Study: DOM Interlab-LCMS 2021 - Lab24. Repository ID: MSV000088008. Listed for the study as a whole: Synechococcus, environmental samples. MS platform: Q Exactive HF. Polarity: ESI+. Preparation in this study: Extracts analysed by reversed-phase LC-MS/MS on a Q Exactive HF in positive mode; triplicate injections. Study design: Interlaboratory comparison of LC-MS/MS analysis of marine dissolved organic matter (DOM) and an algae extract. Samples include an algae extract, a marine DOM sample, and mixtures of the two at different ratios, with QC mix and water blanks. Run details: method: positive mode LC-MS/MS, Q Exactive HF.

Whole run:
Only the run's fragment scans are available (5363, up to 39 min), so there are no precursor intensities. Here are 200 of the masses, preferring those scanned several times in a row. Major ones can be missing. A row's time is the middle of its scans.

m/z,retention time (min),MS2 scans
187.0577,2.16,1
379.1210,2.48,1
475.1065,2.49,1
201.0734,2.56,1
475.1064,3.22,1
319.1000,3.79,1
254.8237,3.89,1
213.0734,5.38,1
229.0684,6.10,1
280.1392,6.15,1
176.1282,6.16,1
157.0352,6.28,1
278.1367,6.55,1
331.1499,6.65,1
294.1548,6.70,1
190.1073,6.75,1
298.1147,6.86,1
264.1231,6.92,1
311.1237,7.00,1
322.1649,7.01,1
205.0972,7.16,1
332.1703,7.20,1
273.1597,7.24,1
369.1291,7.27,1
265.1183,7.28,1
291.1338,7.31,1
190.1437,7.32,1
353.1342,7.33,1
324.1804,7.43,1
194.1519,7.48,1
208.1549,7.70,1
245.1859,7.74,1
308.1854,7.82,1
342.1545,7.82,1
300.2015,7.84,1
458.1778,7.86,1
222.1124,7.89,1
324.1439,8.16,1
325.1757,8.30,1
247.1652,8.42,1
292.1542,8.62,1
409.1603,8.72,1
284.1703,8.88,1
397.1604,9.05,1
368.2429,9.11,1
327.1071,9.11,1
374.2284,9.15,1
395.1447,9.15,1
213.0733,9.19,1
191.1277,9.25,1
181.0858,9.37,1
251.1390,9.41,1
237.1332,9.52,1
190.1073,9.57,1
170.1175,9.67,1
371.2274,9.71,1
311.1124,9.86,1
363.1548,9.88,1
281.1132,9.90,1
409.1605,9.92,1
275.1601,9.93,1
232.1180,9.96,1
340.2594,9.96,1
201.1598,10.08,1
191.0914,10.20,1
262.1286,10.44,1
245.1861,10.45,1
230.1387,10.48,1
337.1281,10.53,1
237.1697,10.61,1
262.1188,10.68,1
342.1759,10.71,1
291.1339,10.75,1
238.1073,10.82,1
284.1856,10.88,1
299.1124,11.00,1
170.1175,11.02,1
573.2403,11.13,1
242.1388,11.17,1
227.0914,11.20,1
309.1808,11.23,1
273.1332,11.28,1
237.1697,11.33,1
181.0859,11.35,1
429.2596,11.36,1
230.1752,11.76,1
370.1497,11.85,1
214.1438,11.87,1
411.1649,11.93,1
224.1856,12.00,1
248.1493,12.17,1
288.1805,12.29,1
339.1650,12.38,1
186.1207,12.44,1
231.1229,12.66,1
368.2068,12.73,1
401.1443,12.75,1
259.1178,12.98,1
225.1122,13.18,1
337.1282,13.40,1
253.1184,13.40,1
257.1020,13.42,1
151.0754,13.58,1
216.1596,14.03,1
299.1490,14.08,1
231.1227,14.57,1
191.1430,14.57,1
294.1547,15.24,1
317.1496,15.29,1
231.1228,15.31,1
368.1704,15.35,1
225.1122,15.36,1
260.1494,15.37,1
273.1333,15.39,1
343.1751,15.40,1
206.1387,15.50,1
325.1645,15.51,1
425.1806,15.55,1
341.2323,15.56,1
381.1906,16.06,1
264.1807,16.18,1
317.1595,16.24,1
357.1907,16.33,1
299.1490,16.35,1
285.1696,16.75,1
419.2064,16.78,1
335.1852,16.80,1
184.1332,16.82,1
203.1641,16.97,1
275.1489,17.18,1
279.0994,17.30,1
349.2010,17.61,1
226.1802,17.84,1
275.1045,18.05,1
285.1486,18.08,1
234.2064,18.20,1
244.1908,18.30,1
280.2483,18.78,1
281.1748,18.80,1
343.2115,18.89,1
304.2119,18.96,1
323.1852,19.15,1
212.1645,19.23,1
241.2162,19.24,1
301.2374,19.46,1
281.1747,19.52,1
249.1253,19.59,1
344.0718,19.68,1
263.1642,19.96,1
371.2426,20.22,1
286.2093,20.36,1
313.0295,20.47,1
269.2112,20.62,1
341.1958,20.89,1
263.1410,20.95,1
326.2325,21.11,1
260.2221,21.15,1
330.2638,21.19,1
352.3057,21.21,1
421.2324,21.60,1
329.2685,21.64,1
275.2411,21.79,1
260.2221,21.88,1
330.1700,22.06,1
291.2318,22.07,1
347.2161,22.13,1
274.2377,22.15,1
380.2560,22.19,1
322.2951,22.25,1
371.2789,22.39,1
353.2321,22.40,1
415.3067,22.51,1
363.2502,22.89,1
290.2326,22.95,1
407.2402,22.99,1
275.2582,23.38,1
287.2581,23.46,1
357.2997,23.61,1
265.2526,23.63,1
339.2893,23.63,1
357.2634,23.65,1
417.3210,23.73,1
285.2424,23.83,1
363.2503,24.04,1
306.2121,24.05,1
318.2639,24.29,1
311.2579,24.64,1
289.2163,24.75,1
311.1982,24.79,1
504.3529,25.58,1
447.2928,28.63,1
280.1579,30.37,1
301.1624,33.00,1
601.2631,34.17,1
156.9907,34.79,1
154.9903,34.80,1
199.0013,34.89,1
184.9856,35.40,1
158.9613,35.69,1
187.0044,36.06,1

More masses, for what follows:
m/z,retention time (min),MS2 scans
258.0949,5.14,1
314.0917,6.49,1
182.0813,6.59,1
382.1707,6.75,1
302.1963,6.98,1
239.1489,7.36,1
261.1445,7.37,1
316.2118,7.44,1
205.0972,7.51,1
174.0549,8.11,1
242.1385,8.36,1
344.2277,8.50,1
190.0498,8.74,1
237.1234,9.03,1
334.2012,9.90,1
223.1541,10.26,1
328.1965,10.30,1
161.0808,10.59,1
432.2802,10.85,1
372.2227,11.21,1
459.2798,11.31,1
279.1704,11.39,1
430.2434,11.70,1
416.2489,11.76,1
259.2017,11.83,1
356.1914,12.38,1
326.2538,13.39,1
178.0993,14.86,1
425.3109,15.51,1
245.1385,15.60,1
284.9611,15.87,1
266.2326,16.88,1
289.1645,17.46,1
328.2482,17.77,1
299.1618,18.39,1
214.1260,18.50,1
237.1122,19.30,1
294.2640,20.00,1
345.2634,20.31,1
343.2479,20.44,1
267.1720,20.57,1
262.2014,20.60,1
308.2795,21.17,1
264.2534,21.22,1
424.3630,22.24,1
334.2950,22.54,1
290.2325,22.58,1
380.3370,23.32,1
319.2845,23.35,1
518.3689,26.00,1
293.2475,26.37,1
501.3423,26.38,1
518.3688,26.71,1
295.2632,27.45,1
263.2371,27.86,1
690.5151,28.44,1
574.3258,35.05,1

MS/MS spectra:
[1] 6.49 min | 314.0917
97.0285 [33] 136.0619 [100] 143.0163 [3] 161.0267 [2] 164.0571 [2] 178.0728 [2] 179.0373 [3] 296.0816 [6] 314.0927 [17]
Assigned product ions: 178.0728 C7H8N5O+, 143.0163 C6H7O2S+, 136.0619 C5H6N5+, 97.0285 C5H5O2+. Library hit: 5'-Deoxy-5'-(methylsulfinyl)adenosine; C11H15N5O4S; [M+H]+; CS(=O)CC1OC(n2cnc3c(N)ncnc32)C(O)C1O. Class: Nucleosides, nucleotides, and analogues / 5'-deoxyribonucleosides.

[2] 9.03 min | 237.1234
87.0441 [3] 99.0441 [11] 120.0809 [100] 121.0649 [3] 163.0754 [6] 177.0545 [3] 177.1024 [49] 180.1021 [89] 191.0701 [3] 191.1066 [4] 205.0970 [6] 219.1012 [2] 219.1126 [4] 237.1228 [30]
Neutral losses: C2H4O2 to 177.1024. Assigned product ions: 180.1021 C10H14NO2+, 177.1024 C10H13N2O+, 120.0809 C8H10N+. [M+H]+ of C12H16N2O3; probably methyl (2S)-2-[(2-aminoacetyl)amino]-3-phenylpropanoate, COC(=O)C(Cc1ccccc1)NC(=O)CN or a near isomer. Likely class: Carboxylic acids and derivatives.

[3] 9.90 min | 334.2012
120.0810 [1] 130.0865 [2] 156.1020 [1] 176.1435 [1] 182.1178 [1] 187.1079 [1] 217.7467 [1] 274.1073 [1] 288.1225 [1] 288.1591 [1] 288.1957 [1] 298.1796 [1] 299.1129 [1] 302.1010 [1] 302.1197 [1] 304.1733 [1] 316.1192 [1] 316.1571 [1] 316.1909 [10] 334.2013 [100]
Neutral losses: H2O to 316.1909, CH2O2 to 288.1957. [M+H]+ of C19H27NO4; best candidate, uncertain: Drotebanol, COc1ccc2c(c1OC)C13CCN(C)C(C2)C1(O)CCC(O)C3.
Candidates for C19H27NO4 [M+H]+, with the chance of each:
- Drotebanol, COc1ccc2c(c1OC)C13CCN(C)C(C2)C1(O)CCC(O)C3, p=0.50
- C=C1CC(O)C2C(OC(=O)C2N2CCCCC2)C2C(C)C(=O)CC12, p=0.06
- none of these, p=0.44

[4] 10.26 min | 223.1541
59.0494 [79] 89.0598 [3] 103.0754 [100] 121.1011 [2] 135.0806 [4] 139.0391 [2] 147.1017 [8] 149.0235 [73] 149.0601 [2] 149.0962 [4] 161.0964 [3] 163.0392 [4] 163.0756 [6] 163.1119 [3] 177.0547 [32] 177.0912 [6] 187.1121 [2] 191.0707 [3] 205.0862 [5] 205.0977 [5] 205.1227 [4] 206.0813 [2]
Fragment formulas: 147.1017 C7H15O3+, 103.0754 C5H11O2+, 59.0494 C3H7O+. [M+H]+ of C10H22O5; a weak lead is Tetraglyme, COCCOCCOCCOCCOC or something close to it.

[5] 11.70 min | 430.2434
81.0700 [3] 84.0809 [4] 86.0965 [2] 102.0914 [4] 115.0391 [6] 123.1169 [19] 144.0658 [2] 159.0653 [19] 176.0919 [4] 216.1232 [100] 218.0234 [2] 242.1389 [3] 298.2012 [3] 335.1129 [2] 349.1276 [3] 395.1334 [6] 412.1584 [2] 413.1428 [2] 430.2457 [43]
Fragment formulas: 216.1232 C10H18NO4+, 159.0653 C7H11O4+, 123.1169 C9H15+, 115.0391 C5H7O3+. [M+H]+ of C21H35NO8; a weak lead is COC(=O)CCC(=O)OCCN1C(C)(C)CC(OC(=O)CCC(=O)OC)CC1(C)C or something close to it. Likely class: Carboxylic acids and derivatives.
Candidates for C21H35NO8 [M+H]+, with the chance of each:
- COC(=O)CCC(=O)OCCN1C(C)(C)CC(OC(=O)CCC(=O)OC)CC1(C)C, p=0.27
- CC1(C)CC(OC(=O)CCCC(=O)O)CC(C)(C)N1CCOC(=O)CCCC(=O)O (in silico), p=0.03
- none of these, p=0.70

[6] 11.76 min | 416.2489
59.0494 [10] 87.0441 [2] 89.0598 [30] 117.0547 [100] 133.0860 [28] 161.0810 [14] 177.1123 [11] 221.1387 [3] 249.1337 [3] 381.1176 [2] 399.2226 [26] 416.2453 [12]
Neutral losses: NH3 to 399.2226. Assigned ions: 399.2226 C17H35O10+, 177.1123 C8H17O4+, 161.0810 C7H13O4+, 133.0860 C6H13O3+, 117.0547 C5H9O3+, 89.0598 C4H9O2+. [M+NH4]+ of C17H34O10; a weak lead is COC(=O)COCCOCCOCCOCCOCCOCCOCCO or something close to it. Likely class: Carboxylic acids and derivatives.
Candidates for C17H34O10 [M+NH4]+, with the chance of each:
- COC(=O)COCCOCCOCCOCCOCCOCCOCCO, p=0.38
- none of these, p=0.62

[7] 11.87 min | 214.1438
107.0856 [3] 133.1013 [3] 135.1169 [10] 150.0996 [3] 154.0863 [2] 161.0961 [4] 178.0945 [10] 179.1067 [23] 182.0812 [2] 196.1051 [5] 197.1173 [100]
Neutral losses: NH3 to 197.1173, H2O + NH3 to 179.1067. Assigned ions: 197.1173 C11H17O3+, 179.1067 C11H15O2+, 161.0961 C11H13O+, 135.1169 C10H15+. [M+NH4]+ of C11H16O3, probably Loliolide, CC1(C)CC(O)CC2(C)OC(=O)C=C12.
Candidates for C11H16O3 [M+NH4]+, with the chance of each:
- Loliolide, CC1(C)CC(O)CC2(C)OC(=O)C=C12, p=0.76
- 8-hydroxy-5,5-dimethyl-4-oxatricyclo[5.2.1.02,6]decan-3-one, CC1(C)OC(=O)C2C3CC(O)C(C3)C21, p=0.07
- none of these, p=0.17

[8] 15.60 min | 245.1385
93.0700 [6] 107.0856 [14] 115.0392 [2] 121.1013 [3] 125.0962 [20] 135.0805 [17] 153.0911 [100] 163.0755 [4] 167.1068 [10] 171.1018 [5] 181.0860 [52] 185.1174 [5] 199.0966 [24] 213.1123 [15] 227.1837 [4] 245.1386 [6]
Neutral losses: CH4O to 213.1123, C2H6O to 199.0966. Peaks explained: 199.0966 C10H15O4+, 181.0860 C10H13O3+, 153.0911 C9H13O2+. [M+H]+ of C12H20O5; a weak lead is dimethyl 4-oxodecanedioate, COC(=O)CCCCCC(=O)CCC(=O)OC or something close to it.
Candidates for C12H20O5 [M+H]+, with the chance of each:
- dimethyl 4-oxodecanedioate, COC(=O)CCCCCC(=O)CCC(=O)OC, p=0.38
- dimethyl 5-oxodecanedioate, COC(=O)CCCCC(=O)CCCC(=O)OC, p=0.04
- dimethyl 2-(3-oxobutyl)hexanedioate, COC(=O)CCCC(CCC(C)=O)C(=O)OC, p=0.03
- none of these, p=0.55

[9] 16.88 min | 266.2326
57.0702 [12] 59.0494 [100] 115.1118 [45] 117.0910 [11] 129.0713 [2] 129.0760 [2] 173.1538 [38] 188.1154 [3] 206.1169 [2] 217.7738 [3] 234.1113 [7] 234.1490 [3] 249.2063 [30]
Neutral losses: NH3 to 249.2063. Assigned ions: 249.2063 C13H29O4+, 173.1538 C10H21O2+, 117.0910 C6H13O2+, 115.1118 C7H15O+, 59.0494 C3H7O+, 57.0702 C4H9+. [M+NH4]+ of C13H28O4; a weak lead is Tri(propylene glycol) butyl ether, CCCCOCC(C)OCC(C)OCC(C)O or something close to it. Likely class: Organooxygen compounds.
Candidates for C13H28O4 [M+NH4]+, with the chance of each:
- Tri(propylene glycol) butyl ether, CCCCOCC(C)OCC(C)OCC(C)O, p=0.37
- 3-[3-(3-butoxypropoxy)propoxy]propan-1-ol, CCCCOCCCOCCCOCCCO, p=0.14
- none of these, p=0.49

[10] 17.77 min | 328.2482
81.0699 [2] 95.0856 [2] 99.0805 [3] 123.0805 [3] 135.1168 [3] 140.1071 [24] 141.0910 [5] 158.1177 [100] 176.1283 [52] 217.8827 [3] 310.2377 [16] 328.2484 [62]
The precursor loses H2O (water) to 310.2377. [M+H]+ of C18H33NO4; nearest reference C(C)(C)CC1NC(=O)CCCCCCCC(C)OC(=O)CC1O, or a close isomer.

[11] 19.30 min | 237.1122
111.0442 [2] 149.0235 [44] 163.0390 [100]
Assigned ions: 163.0390 C9H7O3+, 149.0235 C8H5O3+. [M+H]+ of C13H16O4; probably Butyl methyl phthalate, CCCCOC(=O)c1ccccc1C(=O)OC or a near isomer. Likely class: Benzene and substituted derivatives.

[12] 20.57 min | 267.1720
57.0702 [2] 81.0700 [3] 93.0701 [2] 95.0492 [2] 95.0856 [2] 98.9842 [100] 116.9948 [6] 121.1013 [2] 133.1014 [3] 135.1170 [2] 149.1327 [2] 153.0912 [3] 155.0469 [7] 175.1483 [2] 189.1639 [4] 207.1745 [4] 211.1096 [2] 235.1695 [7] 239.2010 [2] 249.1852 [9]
Assigned ions: 155.0469 C4H12O4P+, 98.9842 H4O4P+. [M+H]+ of C12H27O4P, probably Tributyl phosphate, CCCCOP(=O)(OCCCC)OCCCC. Likely class: Organic phosphoric acids and derivatives.
Candidates for C12H27O4P [M+H]+, with the chance of each:
- Tributyl phosphate, CCCCOP(=O)(OCCCC)OCCCC, p=0.81
- none of these, p=0.19

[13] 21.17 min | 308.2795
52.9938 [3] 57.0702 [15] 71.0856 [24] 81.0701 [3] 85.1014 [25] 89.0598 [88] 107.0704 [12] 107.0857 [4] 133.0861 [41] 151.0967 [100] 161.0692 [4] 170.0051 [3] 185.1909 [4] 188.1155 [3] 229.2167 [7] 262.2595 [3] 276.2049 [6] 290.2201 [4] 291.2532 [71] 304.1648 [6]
Neutral losses: NH3 to 291.2532. Fragments: 291.2532 C16H35O4+, 151.0967 C6H15O4+, 85.1014 C6H13+, 71.0856 C5H11+. [M+NH4]+ of C16H34O4; a weak lead is 2-[2-(2-decoxyethoxy)ethoxy]ethanol, CCCCCCCCCCOCCOCCOCCO or something close to it. Likely class: Organooxygen compounds.

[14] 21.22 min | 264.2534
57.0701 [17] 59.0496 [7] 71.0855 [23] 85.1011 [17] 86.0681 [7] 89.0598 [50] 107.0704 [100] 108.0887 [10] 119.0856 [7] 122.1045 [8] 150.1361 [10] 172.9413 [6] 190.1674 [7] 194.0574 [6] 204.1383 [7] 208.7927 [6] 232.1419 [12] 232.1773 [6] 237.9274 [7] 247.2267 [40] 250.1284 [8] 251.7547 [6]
Neutral losses: NH3 to 247.2267. Peaks explained: 247.2267 C14H31O3+, 107.0704 C4H11O3+. [M+NH4]+ of C14H30O3; a weak lead is 2-(2-decoxyethoxy)ethanol, CCCCCCCCCCOCCOCCO or something close to it. Likely class: Organooxygen compounds.
Candidates for C14H30O3 [M+NH4]+, with the chance of each:
- 2-(2-decoxyethoxy)ethanol, CCCCCCCCCCOCCOCCO, p=0.16
- none of these, p=0.84

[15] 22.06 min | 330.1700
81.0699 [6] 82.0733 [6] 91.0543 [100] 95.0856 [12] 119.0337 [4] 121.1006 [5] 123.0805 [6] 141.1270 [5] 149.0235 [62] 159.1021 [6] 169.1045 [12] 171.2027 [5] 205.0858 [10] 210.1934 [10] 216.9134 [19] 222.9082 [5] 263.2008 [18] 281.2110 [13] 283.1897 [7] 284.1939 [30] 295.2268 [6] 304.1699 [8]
[M+NH4]+ of C19H20O4; probably Benzyl butyl phthalate, CCCCOC(=O)c1ccccc1C(=O)OCc1ccccc1 or a near isomer. Likely class: Benzene and substituted derivatives.
Candidates for C19H20O4 [M+NH4]+, with the chance of each:
- Benzyl butyl phthalate, CCCCOC(=O)c1ccccc1C(=O)OCc1ccccc1, p=0.42
- none of these, p=0.58

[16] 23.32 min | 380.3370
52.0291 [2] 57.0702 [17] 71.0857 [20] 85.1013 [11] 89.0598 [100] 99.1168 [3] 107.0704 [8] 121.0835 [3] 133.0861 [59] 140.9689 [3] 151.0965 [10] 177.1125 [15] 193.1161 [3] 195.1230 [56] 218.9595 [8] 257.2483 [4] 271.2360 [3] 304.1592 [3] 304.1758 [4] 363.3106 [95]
Neutral losses: NH3 to 363.3106. Fragment formulas: 363.3106 C20H43O5+, 195.1230 C8H19O5+, 71.0857 C5H11+. [M+NH4]+ of C20H42O5; probably 3,6,9,12-Tetraoxatetracosan-1-ol, CCCCCCCCCCCCOCCOCCOCCOCCO or a near isomer. Likely class: Organooxygen compounds.

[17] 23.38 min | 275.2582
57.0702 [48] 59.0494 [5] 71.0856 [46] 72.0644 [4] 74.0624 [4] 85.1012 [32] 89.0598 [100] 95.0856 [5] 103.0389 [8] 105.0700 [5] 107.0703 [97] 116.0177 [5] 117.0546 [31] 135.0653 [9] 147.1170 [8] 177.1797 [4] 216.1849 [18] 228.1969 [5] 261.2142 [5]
Peaks explained: 107.0703 C4H11O3+, 95.0856 C7H11+, 85.1012 C6H13+, 71.0856 C5H11+, 59.0494 C3H7O+, 57.0702 C4H9+. [M+H]+ of C16H34O3; probably 2-(2-dodecoxyethoxy)ethanol, CCCCCCCCCCCCOCCOCCO or a near isomer. Likely class: Organooxygen compounds.

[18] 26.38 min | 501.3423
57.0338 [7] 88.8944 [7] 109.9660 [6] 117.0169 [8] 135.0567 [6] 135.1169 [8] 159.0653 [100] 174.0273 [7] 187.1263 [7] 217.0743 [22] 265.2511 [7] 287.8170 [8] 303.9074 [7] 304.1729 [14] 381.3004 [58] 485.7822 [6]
[M+H]+ of C27H48O8; a weak lead is 2,3-diacetyloxypropyl 10-acetyloxyoctadecanoate, CCCCCCCCC(CCCCCCCCC(=O)OCC(COC(C)=O)OC(C)=O)OC(C)=O or something close to it. A better scan would help confirm this.

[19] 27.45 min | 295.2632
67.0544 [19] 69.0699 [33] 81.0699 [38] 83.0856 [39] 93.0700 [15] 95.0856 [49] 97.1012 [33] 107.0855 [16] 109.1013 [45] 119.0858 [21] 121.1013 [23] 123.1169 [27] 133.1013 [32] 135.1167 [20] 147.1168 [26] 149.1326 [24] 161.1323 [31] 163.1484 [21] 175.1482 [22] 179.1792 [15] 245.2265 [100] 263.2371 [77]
Neutral losses: CH4O to 263.2371. Fragments: 263.2371 C18H31O+, 245.2265 C18H29+, 109.1013 C8H13+, 95.0856 C7H11+. A weak lead: FA 18:1;O methyl ester, C19H36O3, [M+H-H2O]+.

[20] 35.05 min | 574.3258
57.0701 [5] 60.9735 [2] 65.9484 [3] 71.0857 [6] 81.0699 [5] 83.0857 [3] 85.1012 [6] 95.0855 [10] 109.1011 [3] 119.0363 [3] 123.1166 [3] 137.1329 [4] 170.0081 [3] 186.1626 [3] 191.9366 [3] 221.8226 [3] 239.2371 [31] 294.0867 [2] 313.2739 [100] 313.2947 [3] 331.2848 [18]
Assigned product ions: 331.2848 C19H39O4+, 313.2739 C19H37O3+, 239.2371 C16H31O+, 95.0855 C7H11+, 85.1012 C6H13+, 71.0857 C5H11+. A weak lead: SQMG 16:0, C25H48O11S, [M+NH4]+.

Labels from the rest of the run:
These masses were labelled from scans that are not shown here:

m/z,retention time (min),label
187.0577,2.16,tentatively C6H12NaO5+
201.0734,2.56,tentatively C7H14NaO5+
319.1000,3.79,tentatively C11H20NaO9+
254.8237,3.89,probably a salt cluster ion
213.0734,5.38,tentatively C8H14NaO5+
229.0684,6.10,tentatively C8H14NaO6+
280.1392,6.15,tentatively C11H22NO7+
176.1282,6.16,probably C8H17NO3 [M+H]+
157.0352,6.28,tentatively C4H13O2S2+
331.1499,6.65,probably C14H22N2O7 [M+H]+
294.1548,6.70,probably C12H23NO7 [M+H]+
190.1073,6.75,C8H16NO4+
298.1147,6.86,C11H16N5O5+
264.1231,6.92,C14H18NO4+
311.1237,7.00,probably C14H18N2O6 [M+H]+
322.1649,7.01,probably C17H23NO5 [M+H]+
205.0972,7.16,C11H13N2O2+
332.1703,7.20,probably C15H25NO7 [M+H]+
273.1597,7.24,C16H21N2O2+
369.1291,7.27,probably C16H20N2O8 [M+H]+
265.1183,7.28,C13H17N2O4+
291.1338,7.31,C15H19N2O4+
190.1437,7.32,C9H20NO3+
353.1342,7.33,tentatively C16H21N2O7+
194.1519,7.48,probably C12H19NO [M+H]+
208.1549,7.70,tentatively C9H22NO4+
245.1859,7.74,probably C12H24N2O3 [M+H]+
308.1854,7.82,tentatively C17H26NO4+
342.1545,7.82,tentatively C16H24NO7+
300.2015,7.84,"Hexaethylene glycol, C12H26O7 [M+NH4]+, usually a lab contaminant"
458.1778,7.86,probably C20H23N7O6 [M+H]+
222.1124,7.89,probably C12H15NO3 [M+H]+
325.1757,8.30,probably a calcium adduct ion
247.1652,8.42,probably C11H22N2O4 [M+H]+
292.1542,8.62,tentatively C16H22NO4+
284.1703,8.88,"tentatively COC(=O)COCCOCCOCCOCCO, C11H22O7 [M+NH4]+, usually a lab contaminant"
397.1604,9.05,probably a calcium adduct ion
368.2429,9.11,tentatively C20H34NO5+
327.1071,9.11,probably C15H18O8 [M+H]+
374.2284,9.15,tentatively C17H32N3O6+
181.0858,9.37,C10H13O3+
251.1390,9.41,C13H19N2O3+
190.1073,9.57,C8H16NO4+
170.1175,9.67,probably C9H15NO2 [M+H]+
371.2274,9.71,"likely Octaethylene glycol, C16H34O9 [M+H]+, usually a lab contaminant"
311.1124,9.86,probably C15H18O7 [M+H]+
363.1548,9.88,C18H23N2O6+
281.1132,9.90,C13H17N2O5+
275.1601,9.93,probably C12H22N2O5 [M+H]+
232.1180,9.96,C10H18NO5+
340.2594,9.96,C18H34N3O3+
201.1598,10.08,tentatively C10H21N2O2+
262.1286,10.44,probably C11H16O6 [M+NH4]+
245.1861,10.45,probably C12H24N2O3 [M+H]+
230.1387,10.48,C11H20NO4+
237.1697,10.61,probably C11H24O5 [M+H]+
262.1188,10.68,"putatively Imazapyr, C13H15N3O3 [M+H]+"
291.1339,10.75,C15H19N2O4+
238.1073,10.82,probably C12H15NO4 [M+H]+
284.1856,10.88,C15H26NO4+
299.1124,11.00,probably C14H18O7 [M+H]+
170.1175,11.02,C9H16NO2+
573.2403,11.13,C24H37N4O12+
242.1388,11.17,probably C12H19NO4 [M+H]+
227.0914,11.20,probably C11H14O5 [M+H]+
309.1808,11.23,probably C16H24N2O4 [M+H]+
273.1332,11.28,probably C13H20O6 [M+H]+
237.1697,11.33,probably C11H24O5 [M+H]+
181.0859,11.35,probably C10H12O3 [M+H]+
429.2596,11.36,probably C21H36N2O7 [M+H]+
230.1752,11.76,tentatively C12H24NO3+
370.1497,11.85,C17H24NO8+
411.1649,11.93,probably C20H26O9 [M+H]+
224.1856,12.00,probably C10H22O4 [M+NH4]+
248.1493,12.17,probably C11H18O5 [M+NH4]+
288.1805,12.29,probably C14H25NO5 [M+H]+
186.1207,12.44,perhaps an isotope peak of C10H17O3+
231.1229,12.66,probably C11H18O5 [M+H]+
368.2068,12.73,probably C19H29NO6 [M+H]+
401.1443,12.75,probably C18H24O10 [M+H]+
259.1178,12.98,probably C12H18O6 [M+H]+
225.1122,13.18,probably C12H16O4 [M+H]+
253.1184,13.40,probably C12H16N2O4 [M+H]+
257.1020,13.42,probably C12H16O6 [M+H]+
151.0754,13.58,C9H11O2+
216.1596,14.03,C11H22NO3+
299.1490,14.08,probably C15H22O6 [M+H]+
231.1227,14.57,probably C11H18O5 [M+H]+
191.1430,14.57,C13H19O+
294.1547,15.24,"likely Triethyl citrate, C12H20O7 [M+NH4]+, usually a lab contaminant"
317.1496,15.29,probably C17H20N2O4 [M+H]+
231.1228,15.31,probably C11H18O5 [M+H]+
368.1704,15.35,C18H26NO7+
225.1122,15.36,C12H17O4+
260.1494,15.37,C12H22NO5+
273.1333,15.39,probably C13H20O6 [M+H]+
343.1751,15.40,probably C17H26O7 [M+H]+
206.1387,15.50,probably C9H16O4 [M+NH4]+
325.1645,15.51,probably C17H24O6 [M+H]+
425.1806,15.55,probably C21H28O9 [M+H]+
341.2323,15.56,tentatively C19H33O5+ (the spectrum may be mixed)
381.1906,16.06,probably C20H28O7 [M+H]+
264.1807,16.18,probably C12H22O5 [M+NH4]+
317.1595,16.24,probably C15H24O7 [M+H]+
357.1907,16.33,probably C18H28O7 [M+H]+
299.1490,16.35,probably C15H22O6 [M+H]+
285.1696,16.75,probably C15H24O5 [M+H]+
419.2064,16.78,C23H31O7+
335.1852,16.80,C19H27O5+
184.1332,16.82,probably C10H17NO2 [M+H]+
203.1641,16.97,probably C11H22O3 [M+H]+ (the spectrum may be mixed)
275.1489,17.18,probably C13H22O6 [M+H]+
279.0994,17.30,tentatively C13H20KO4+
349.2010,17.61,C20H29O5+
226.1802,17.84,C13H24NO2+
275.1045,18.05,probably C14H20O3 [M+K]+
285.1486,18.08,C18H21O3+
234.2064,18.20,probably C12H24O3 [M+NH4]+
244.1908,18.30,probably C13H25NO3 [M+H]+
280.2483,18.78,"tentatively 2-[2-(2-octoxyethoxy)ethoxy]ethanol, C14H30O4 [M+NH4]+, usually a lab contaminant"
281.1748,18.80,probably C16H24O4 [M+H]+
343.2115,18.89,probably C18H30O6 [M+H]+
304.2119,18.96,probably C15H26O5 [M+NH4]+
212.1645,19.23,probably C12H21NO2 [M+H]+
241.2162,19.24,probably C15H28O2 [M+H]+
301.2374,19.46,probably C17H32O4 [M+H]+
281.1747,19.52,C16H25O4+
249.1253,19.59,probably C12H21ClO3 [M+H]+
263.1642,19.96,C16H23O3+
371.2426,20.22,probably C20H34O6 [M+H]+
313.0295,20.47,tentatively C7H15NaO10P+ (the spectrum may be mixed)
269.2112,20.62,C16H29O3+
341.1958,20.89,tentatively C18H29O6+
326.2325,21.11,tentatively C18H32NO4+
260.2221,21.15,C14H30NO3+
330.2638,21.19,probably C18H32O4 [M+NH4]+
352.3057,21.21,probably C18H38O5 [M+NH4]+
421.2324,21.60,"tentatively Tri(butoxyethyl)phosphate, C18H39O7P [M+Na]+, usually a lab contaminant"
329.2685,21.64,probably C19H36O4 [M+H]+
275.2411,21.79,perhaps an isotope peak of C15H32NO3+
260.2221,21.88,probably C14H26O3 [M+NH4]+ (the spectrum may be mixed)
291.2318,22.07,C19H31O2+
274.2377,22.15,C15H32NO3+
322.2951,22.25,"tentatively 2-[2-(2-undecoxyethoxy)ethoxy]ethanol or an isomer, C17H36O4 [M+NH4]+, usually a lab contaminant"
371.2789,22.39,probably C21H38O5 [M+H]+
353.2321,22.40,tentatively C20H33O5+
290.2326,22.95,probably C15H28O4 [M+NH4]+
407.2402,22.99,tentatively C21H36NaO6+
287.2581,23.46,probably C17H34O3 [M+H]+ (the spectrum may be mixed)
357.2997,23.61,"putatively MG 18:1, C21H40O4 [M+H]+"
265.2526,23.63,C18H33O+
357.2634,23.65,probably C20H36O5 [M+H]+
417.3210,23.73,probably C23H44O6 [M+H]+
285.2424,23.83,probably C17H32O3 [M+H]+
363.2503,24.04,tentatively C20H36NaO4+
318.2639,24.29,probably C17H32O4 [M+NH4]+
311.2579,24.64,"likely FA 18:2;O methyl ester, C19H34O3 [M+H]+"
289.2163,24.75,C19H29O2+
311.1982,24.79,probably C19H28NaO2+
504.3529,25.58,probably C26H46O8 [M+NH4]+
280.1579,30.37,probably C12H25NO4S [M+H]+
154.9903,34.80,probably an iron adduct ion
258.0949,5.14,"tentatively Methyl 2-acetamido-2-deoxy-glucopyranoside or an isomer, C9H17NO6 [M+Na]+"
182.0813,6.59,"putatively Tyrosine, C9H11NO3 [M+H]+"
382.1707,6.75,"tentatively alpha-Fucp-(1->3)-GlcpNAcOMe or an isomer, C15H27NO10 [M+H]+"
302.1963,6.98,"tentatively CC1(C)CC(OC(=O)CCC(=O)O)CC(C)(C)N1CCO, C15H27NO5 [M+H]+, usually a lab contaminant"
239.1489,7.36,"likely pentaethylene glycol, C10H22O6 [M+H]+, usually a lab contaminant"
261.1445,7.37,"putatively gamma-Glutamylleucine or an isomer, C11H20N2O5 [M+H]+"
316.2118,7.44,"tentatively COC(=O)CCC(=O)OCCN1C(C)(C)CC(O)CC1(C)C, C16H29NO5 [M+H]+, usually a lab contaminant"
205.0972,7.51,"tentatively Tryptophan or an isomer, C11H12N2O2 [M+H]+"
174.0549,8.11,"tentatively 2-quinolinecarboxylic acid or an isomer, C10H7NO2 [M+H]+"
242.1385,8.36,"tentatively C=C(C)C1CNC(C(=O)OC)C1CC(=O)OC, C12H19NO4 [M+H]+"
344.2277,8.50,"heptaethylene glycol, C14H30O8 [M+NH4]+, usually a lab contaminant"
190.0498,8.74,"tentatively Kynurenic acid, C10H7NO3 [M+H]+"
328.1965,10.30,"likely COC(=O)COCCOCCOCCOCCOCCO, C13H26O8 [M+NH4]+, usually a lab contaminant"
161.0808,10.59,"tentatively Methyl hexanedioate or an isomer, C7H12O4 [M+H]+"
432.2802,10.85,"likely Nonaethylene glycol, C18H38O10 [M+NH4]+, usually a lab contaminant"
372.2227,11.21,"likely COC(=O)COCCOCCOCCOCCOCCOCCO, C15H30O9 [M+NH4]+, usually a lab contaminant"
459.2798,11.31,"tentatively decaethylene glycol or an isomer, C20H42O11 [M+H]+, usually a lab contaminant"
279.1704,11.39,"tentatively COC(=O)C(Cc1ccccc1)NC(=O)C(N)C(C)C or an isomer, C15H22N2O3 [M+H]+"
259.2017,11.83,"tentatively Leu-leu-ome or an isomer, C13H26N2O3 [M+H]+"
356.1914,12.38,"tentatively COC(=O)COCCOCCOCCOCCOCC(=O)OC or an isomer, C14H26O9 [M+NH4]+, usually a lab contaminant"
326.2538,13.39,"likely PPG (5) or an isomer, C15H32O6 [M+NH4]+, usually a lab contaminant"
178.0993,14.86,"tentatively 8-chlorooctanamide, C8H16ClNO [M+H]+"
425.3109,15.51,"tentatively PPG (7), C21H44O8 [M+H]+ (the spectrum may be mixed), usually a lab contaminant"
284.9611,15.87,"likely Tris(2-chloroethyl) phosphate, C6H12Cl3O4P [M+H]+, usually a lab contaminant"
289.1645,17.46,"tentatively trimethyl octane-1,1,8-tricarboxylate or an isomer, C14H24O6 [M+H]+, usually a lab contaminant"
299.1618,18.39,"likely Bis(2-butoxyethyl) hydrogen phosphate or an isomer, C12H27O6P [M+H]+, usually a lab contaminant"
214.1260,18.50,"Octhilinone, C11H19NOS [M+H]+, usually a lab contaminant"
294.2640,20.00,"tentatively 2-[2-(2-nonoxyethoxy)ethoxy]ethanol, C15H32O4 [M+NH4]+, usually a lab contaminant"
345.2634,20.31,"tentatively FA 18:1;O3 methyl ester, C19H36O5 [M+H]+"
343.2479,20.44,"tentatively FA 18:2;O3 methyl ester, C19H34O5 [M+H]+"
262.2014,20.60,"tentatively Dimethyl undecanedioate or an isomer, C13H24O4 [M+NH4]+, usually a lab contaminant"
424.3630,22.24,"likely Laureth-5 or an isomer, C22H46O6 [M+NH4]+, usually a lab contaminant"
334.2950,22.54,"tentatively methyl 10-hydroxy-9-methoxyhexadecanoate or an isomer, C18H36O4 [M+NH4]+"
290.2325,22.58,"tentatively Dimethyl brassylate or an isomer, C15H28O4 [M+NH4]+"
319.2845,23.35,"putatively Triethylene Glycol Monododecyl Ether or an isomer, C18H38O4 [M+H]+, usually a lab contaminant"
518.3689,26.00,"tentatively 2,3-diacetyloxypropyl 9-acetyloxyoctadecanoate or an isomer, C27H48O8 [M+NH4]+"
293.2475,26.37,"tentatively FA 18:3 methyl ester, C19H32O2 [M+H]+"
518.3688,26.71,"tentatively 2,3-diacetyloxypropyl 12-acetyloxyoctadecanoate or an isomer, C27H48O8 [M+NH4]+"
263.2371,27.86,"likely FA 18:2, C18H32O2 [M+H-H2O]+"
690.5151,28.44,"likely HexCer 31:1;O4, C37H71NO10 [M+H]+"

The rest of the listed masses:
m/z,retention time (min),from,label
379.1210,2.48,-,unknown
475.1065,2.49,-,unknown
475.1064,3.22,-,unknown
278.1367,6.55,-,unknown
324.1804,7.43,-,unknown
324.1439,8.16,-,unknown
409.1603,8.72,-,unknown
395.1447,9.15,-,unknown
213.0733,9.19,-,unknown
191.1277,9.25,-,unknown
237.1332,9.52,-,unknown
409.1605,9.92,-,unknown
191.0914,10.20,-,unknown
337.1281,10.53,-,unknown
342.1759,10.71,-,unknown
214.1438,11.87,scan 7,"likely Loliolide, C11H16O3 [M+NH4]+"
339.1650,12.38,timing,"probably [M+H]+ of the molecule that gives 356.1914 (tentatively COC(=O)COCCOCCOCCOCCOCC(=O)OC or an isomer), usually a lab contaminant"
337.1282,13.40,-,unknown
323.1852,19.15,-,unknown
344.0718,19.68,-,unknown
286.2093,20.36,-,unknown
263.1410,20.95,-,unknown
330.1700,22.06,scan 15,"likely Benzyl butyl phthalate or an isomer, C19H20O4 [M+NH4]+, usually a lab contaminant"
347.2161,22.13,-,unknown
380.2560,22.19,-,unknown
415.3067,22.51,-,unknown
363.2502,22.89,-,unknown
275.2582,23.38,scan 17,"likely 2-(2-dodecoxyethoxy)ethanol or an isomer, C16H34O3 [M+H]+, usually a lab contaminant"
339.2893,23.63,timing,probably [M+H-H2O]+ of the molecule that gives 357.2997 (putatively MG 18:1)
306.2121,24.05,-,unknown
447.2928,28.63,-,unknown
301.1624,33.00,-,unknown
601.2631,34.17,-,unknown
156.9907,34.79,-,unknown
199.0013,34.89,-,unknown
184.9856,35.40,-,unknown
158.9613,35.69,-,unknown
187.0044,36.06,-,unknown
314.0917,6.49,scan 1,"putatively 5'-Deoxy-5'-(methylsulfinyl)adenosine, C11H15N5O4S [M+H]+"
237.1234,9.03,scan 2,"likely methyl (2S)-2-[(2-aminoacetyl)amino]-3-phenylpropanoate or an isomer, C12H16N2O3 [M+H]+"
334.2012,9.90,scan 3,"tentatively Drotebanol, C19H27NO4 [M+H]+"
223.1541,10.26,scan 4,"tentatively Tetraglyme or an isomer, C10H22O5 [M+H]+, usually a lab contaminant"
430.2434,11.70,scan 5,"tentatively COC(=O)CCC(=O)OCCN1C(C)(C)CC(OC(=O)CCC(=O)OC)CC1(C)C or an isomer, C21H35NO8 [M+H]+, usually a lab contaminant"
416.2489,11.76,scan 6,"tentatively COC(=O)COCCOCCOCCOCCOCCOCCOCCO or an isomer, C17H34O10 [M+NH4]+, usually a lab contaminant"
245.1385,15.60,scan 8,"tentatively dimethyl 4-oxodecanedioate or an isomer, C12H20O5 [M+H]+"
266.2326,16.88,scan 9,"tentatively Tri(propylene glycol) butyl ether or an isomer, C13H28O4 [M+NH4]+, usually a lab contaminant"
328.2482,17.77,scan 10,"tentatively CC(C)CC1NC(=O)CCCCCCCC(C)OC(=O)CC1O or an isomer, C18H33NO4 [M+H]+"
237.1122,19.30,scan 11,"likely Butyl methyl phthalate or an isomer, C13H16O4 [M+H]+, usually a lab contaminant"
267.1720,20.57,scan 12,"likely Tributyl phosphate, C12H27O4P [M+H]+, usually a lab contaminant"
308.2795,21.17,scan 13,"tentatively 2-[2-(2-decoxyethoxy)ethoxy]ethanol or an isomer, C16H34O4 [M+NH4]+, usually a lab contaminant"
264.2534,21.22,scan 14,"tentatively 2-(2-decoxyethoxy)ethanol or an isomer, C14H30O3 [M+NH4]+, usually a lab contaminant"
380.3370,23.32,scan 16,"likely 3,6,9,12-Tetraoxatetracosan-1-ol or an isomer, C20H42O5 [M+NH4]+, usually a lab contaminant"
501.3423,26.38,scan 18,"tentatively 2,3-diacetyloxypropyl 10-acetyloxyoctadecanoate or an isomer, C27H48O8 [M+H]+"
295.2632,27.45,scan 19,"tentatively FA 18:1;O methyl ester, C19H36O3 [M+H-H2O]+"
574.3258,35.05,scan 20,"tentatively SQMG 16:0, C25H48O11S [M+NH4]+"

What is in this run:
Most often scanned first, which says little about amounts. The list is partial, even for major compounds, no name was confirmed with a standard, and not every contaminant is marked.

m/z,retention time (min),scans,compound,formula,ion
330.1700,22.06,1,"likely Benzyl butyl phthalate or an isomer, usually a lab contaminant",C19H20O4,[M+NH4]+
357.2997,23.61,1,putatively MG 18:1,C21H40O4,[M+H]+
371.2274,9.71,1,"likely Octaethylene glycol, usually a lab contaminant",C16H34O9,[M+H]+
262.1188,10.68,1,putatively Imazapyr,C13H15N3O3,[M+H]+
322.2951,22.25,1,"tentatively 2-[2-(2-undecoxyethoxy)ethoxy]ethanol or an isomer, usually a lab contaminant",C17H36O4,[M+NH4]+
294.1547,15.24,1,"likely Triethyl citrate, usually a lab contaminant",C12H20O7,[M+NH4]+
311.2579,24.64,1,likely FA 18:2;O methyl ester,C19H34O3,[M+H]+
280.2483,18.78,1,"tentatively 2-[2-(2-octoxyethoxy)ethoxy]ethanol, usually a lab contaminant",C14H30O4,[M+NH4]+
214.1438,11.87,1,likely Loliolide,C11H16O3,[M+NH4]+
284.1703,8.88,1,"tentatively COC(=O)COCCOCCOCCOCCO, usually a lab contaminant",C11H22O7,[M+NH4]+
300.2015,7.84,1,"Hexaethylene glycol, usually a lab contaminant",C12H26O7,[M+NH4]+
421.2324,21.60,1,"tentatively Tri(butoxyethyl)phosphate, usually a lab contaminant",C18H39O7P,[M+Na]+
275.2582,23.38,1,"likely 2-(2-dodecoxyethoxy)ethanol or an isomer, usually a lab contaminant",C16H34O3,[M+H]+
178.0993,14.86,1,tentatively 8-chlorooctanamide,C8H16ClNO,[M+H]+
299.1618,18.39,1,"likely Bis(2-butoxyethyl) hydrogen phosphate or an isomer, usually a lab contaminant",C12H27O6P,[M+H]+
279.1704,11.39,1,tentatively COC(=O)C(Cc1ccccc1)NC(=O)C(N)C(C)C or an isomer,C15H22N2O3,[M+H]+
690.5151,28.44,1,likely HexCer 31:1;O4,C37H71NO10,[M+H]+
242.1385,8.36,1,tentatively C=C(C)C1CNC(C(=O)OC)C1CC(=O)OC,C12H19NO4,[M+H]+
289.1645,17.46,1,"tentatively trimethyl octane-1,1,8-tricarboxylate or an isomer, usually a lab contaminant",C14H24O6,[M+H]+
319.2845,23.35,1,"putatively Triethylene Glycol Monododecyl Ether or an isomer, usually a lab contaminant",C18H38O4,[M+H]+
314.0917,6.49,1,putatively 5'-Deoxy-5'-(methylsulfinyl)adenosine,C11H15N5O4S,[M+H]+
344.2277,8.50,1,"heptaethylene glycol, usually a lab contaminant",C14H30O8,[M+NH4]+
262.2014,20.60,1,"tentatively Dimethyl undecanedioate or an isomer, usually a lab contaminant",C13H24O4,[M+NH4]+
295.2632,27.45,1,tentatively FA 18:1;O methyl ester,C19H36O3,[M+H-H2O]+
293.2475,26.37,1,tentatively FA 18:3 methyl ester,C19H32O2,[M+H]+
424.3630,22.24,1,"likely Laureth-5 or an isomer, usually a lab contaminant",C22H46O6,[M+NH4]+
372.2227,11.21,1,"likely COC(=O)COCCOCCOCCOCCOCCOCCO, usually a lab contaminant",C15H30O9,[M+NH4]+
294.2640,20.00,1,"tentatively 2-[2-(2-nonoxyethoxy)ethoxy]ethanol, usually a lab contaminant",C15H32O4,[M+NH4]+
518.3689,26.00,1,"tentatively 2,3-diacetyloxypropyl 9-acetyloxyoctadecanoate or an isomer",C27H48O8,[M+NH4]+
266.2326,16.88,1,"tentatively Tri(propylene glycol) butyl ether or an isomer, usually a lab contaminant",C13H28O4,[M+NH4]+
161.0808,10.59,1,tentatively Methyl hexanedioate or an isomer,C7H12O4,[M+H]+
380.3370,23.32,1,"likely 3,6,9,12-Tetraoxatetracosan-1-ol or an isomer, usually a lab contaminant",C20H42O5,[M+NH4]+
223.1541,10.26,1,"tentatively Tetraglyme or an isomer, usually a lab contaminant",C10H22O5,[M+H]+
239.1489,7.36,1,"likely pentaethylene glycol, usually a lab contaminant",C10H22O6,[M+H]+
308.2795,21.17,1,"tentatively 2-[2-(2-decoxyethoxy)ethoxy]ethanol or an isomer, usually a lab contaminant",C16H34O4,[M+NH4]+
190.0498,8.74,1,tentatively Kynurenic acid,C10H7NO3,[M+H]+
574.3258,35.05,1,tentatively SQMG 16:0,C25H48O11S,[M+NH4]+
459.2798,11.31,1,"tentatively decaethylene glycol or an isomer, usually a lab contaminant",C20H42O11,[M+H]+
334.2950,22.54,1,tentatively methyl 10-hydroxy-9-methoxyhexadecanoate or an isomer,C18H36O4,[M+NH4]+
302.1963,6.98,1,"tentatively CC1(C)CC(OC(=O)CCC(=O)O)CC(C)(C)N1CCO, usually a lab contaminant",C15H27NO5,[M+H]+
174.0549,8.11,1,tentatively 2-quinolinecarboxylic acid or an isomer,C10H7NO2,[M+H]+
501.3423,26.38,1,"tentatively 2,3-diacetyloxypropyl 10-acetyloxyoctadecanoate or an isomer",C27H48O8,[M+H]+
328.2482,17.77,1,tentatively CC(C)CC1NC(=O)CCCCCCCC(C)OC(=O)CC1O or an isomer,C18H33NO4,[M+H]+
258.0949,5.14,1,tentatively Methyl 2-acetamido-2-deoxy-glucopyranoside or an isomer,C9H17NO6,[M+Na]+
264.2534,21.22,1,"tentatively 2-(2-decoxyethoxy)ethanol or an isomer, usually a lab contaminant",C14H30O3,[M+NH4]+
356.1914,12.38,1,"tentatively COC(=O)COCCOCCOCCOCCOCC(=O)OC or an isomer, usually a lab contaminant",C14H26O9,[M+NH4]+
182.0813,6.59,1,putatively Tyrosine,C9H11NO3,[M+H]+
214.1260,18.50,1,"Octhilinone, usually a lab contaminant",C11H19NOS,[M+H]+
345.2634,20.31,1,tentatively FA 18:1;O3 methyl ester,C19H36O5,[M+H]+
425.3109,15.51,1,"tentatively PPG (7) (the spectrum may be mixed), usually a lab contaminant",C21H44O8,[M+H]+
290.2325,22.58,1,tentatively Dimethyl brassylate or an isomer,C15H28O4,[M+NH4]+
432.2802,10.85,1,"likely Nonaethylene glycol, usually a lab contaminant",C18H38O10,[M+NH4]+
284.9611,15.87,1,"likely Tris(2-chloroethyl) phosphate, usually a lab contaminant",C6H12Cl3O4P,[M+H]+
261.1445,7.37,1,putatively gamma-Glutamylleucine or an isomer,C11H20N2O5,[M+H]+
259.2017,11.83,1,tentatively Leu-leu-ome or an isomer,C13H26N2O3,[M+H]+
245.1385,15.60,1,tentatively dimethyl 4-oxodecanedioate or an isomer,C12H20O5,[M+H]+
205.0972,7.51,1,tentatively Tryptophan or an isomer,C11H12N2O2,[M+H]+
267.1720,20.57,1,"likely Tributyl phosphate, usually a lab contaminant",C12H27O4P,[M+H]+
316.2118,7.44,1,"tentatively COC(=O)CCC(=O)OCCN1C(C)(C)CC(O)CC1(C)C, usually a lab contaminant",C16H29NO5,[M+H]+
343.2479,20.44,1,tentatively FA 18:2;O3 methyl ester,C19H34O5,[M+H]+
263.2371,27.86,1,likely FA 18:2,C18H32O2,[M+H-H2O]+
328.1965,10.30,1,"likely COC(=O)COCCOCCOCCOCCOCCO, usually a lab contaminant",C13H26O8,[M+NH4]+
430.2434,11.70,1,"tentatively COC(=O)CCC(=O)OCCN1C(C)(C)CC(OC(=O)CCC(=O)OC)CC1(C)C or an isomer, usually a lab contaminant",C21H35NO8,[M+H]+
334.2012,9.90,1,tentatively Drotebanol,C19H27NO4,[M+H]+
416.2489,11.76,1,"tentatively COC(=O)COCCOCCOCCOCCOCCOCCOCCO or an isomer, usually a lab contaminant",C17H34O10,[M+NH4]+
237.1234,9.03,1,likely methyl (2S)-2-[(2-aminoacetyl)amino]-3-phenylpropanoate or an isomer,C12H16N2O3,[M+H]+
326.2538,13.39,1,"likely PPG (5) or an isomer, usually a lab contaminant",C15H32O6,[M+NH4]+
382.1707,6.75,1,tentatively alpha-Fucp-(1->3)-GlcpNAcOMe or an isomer,C15H27NO10,[M+H]+
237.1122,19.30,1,"likely Butyl methyl phthalate or an isomer, usually a lab contaminant",C13H16O4,[M+H]+
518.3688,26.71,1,"tentatively 2,3-diacetyloxypropyl 12-acetyloxyoctadecanoate or an isomer",C27H48O8,[M+NH4]+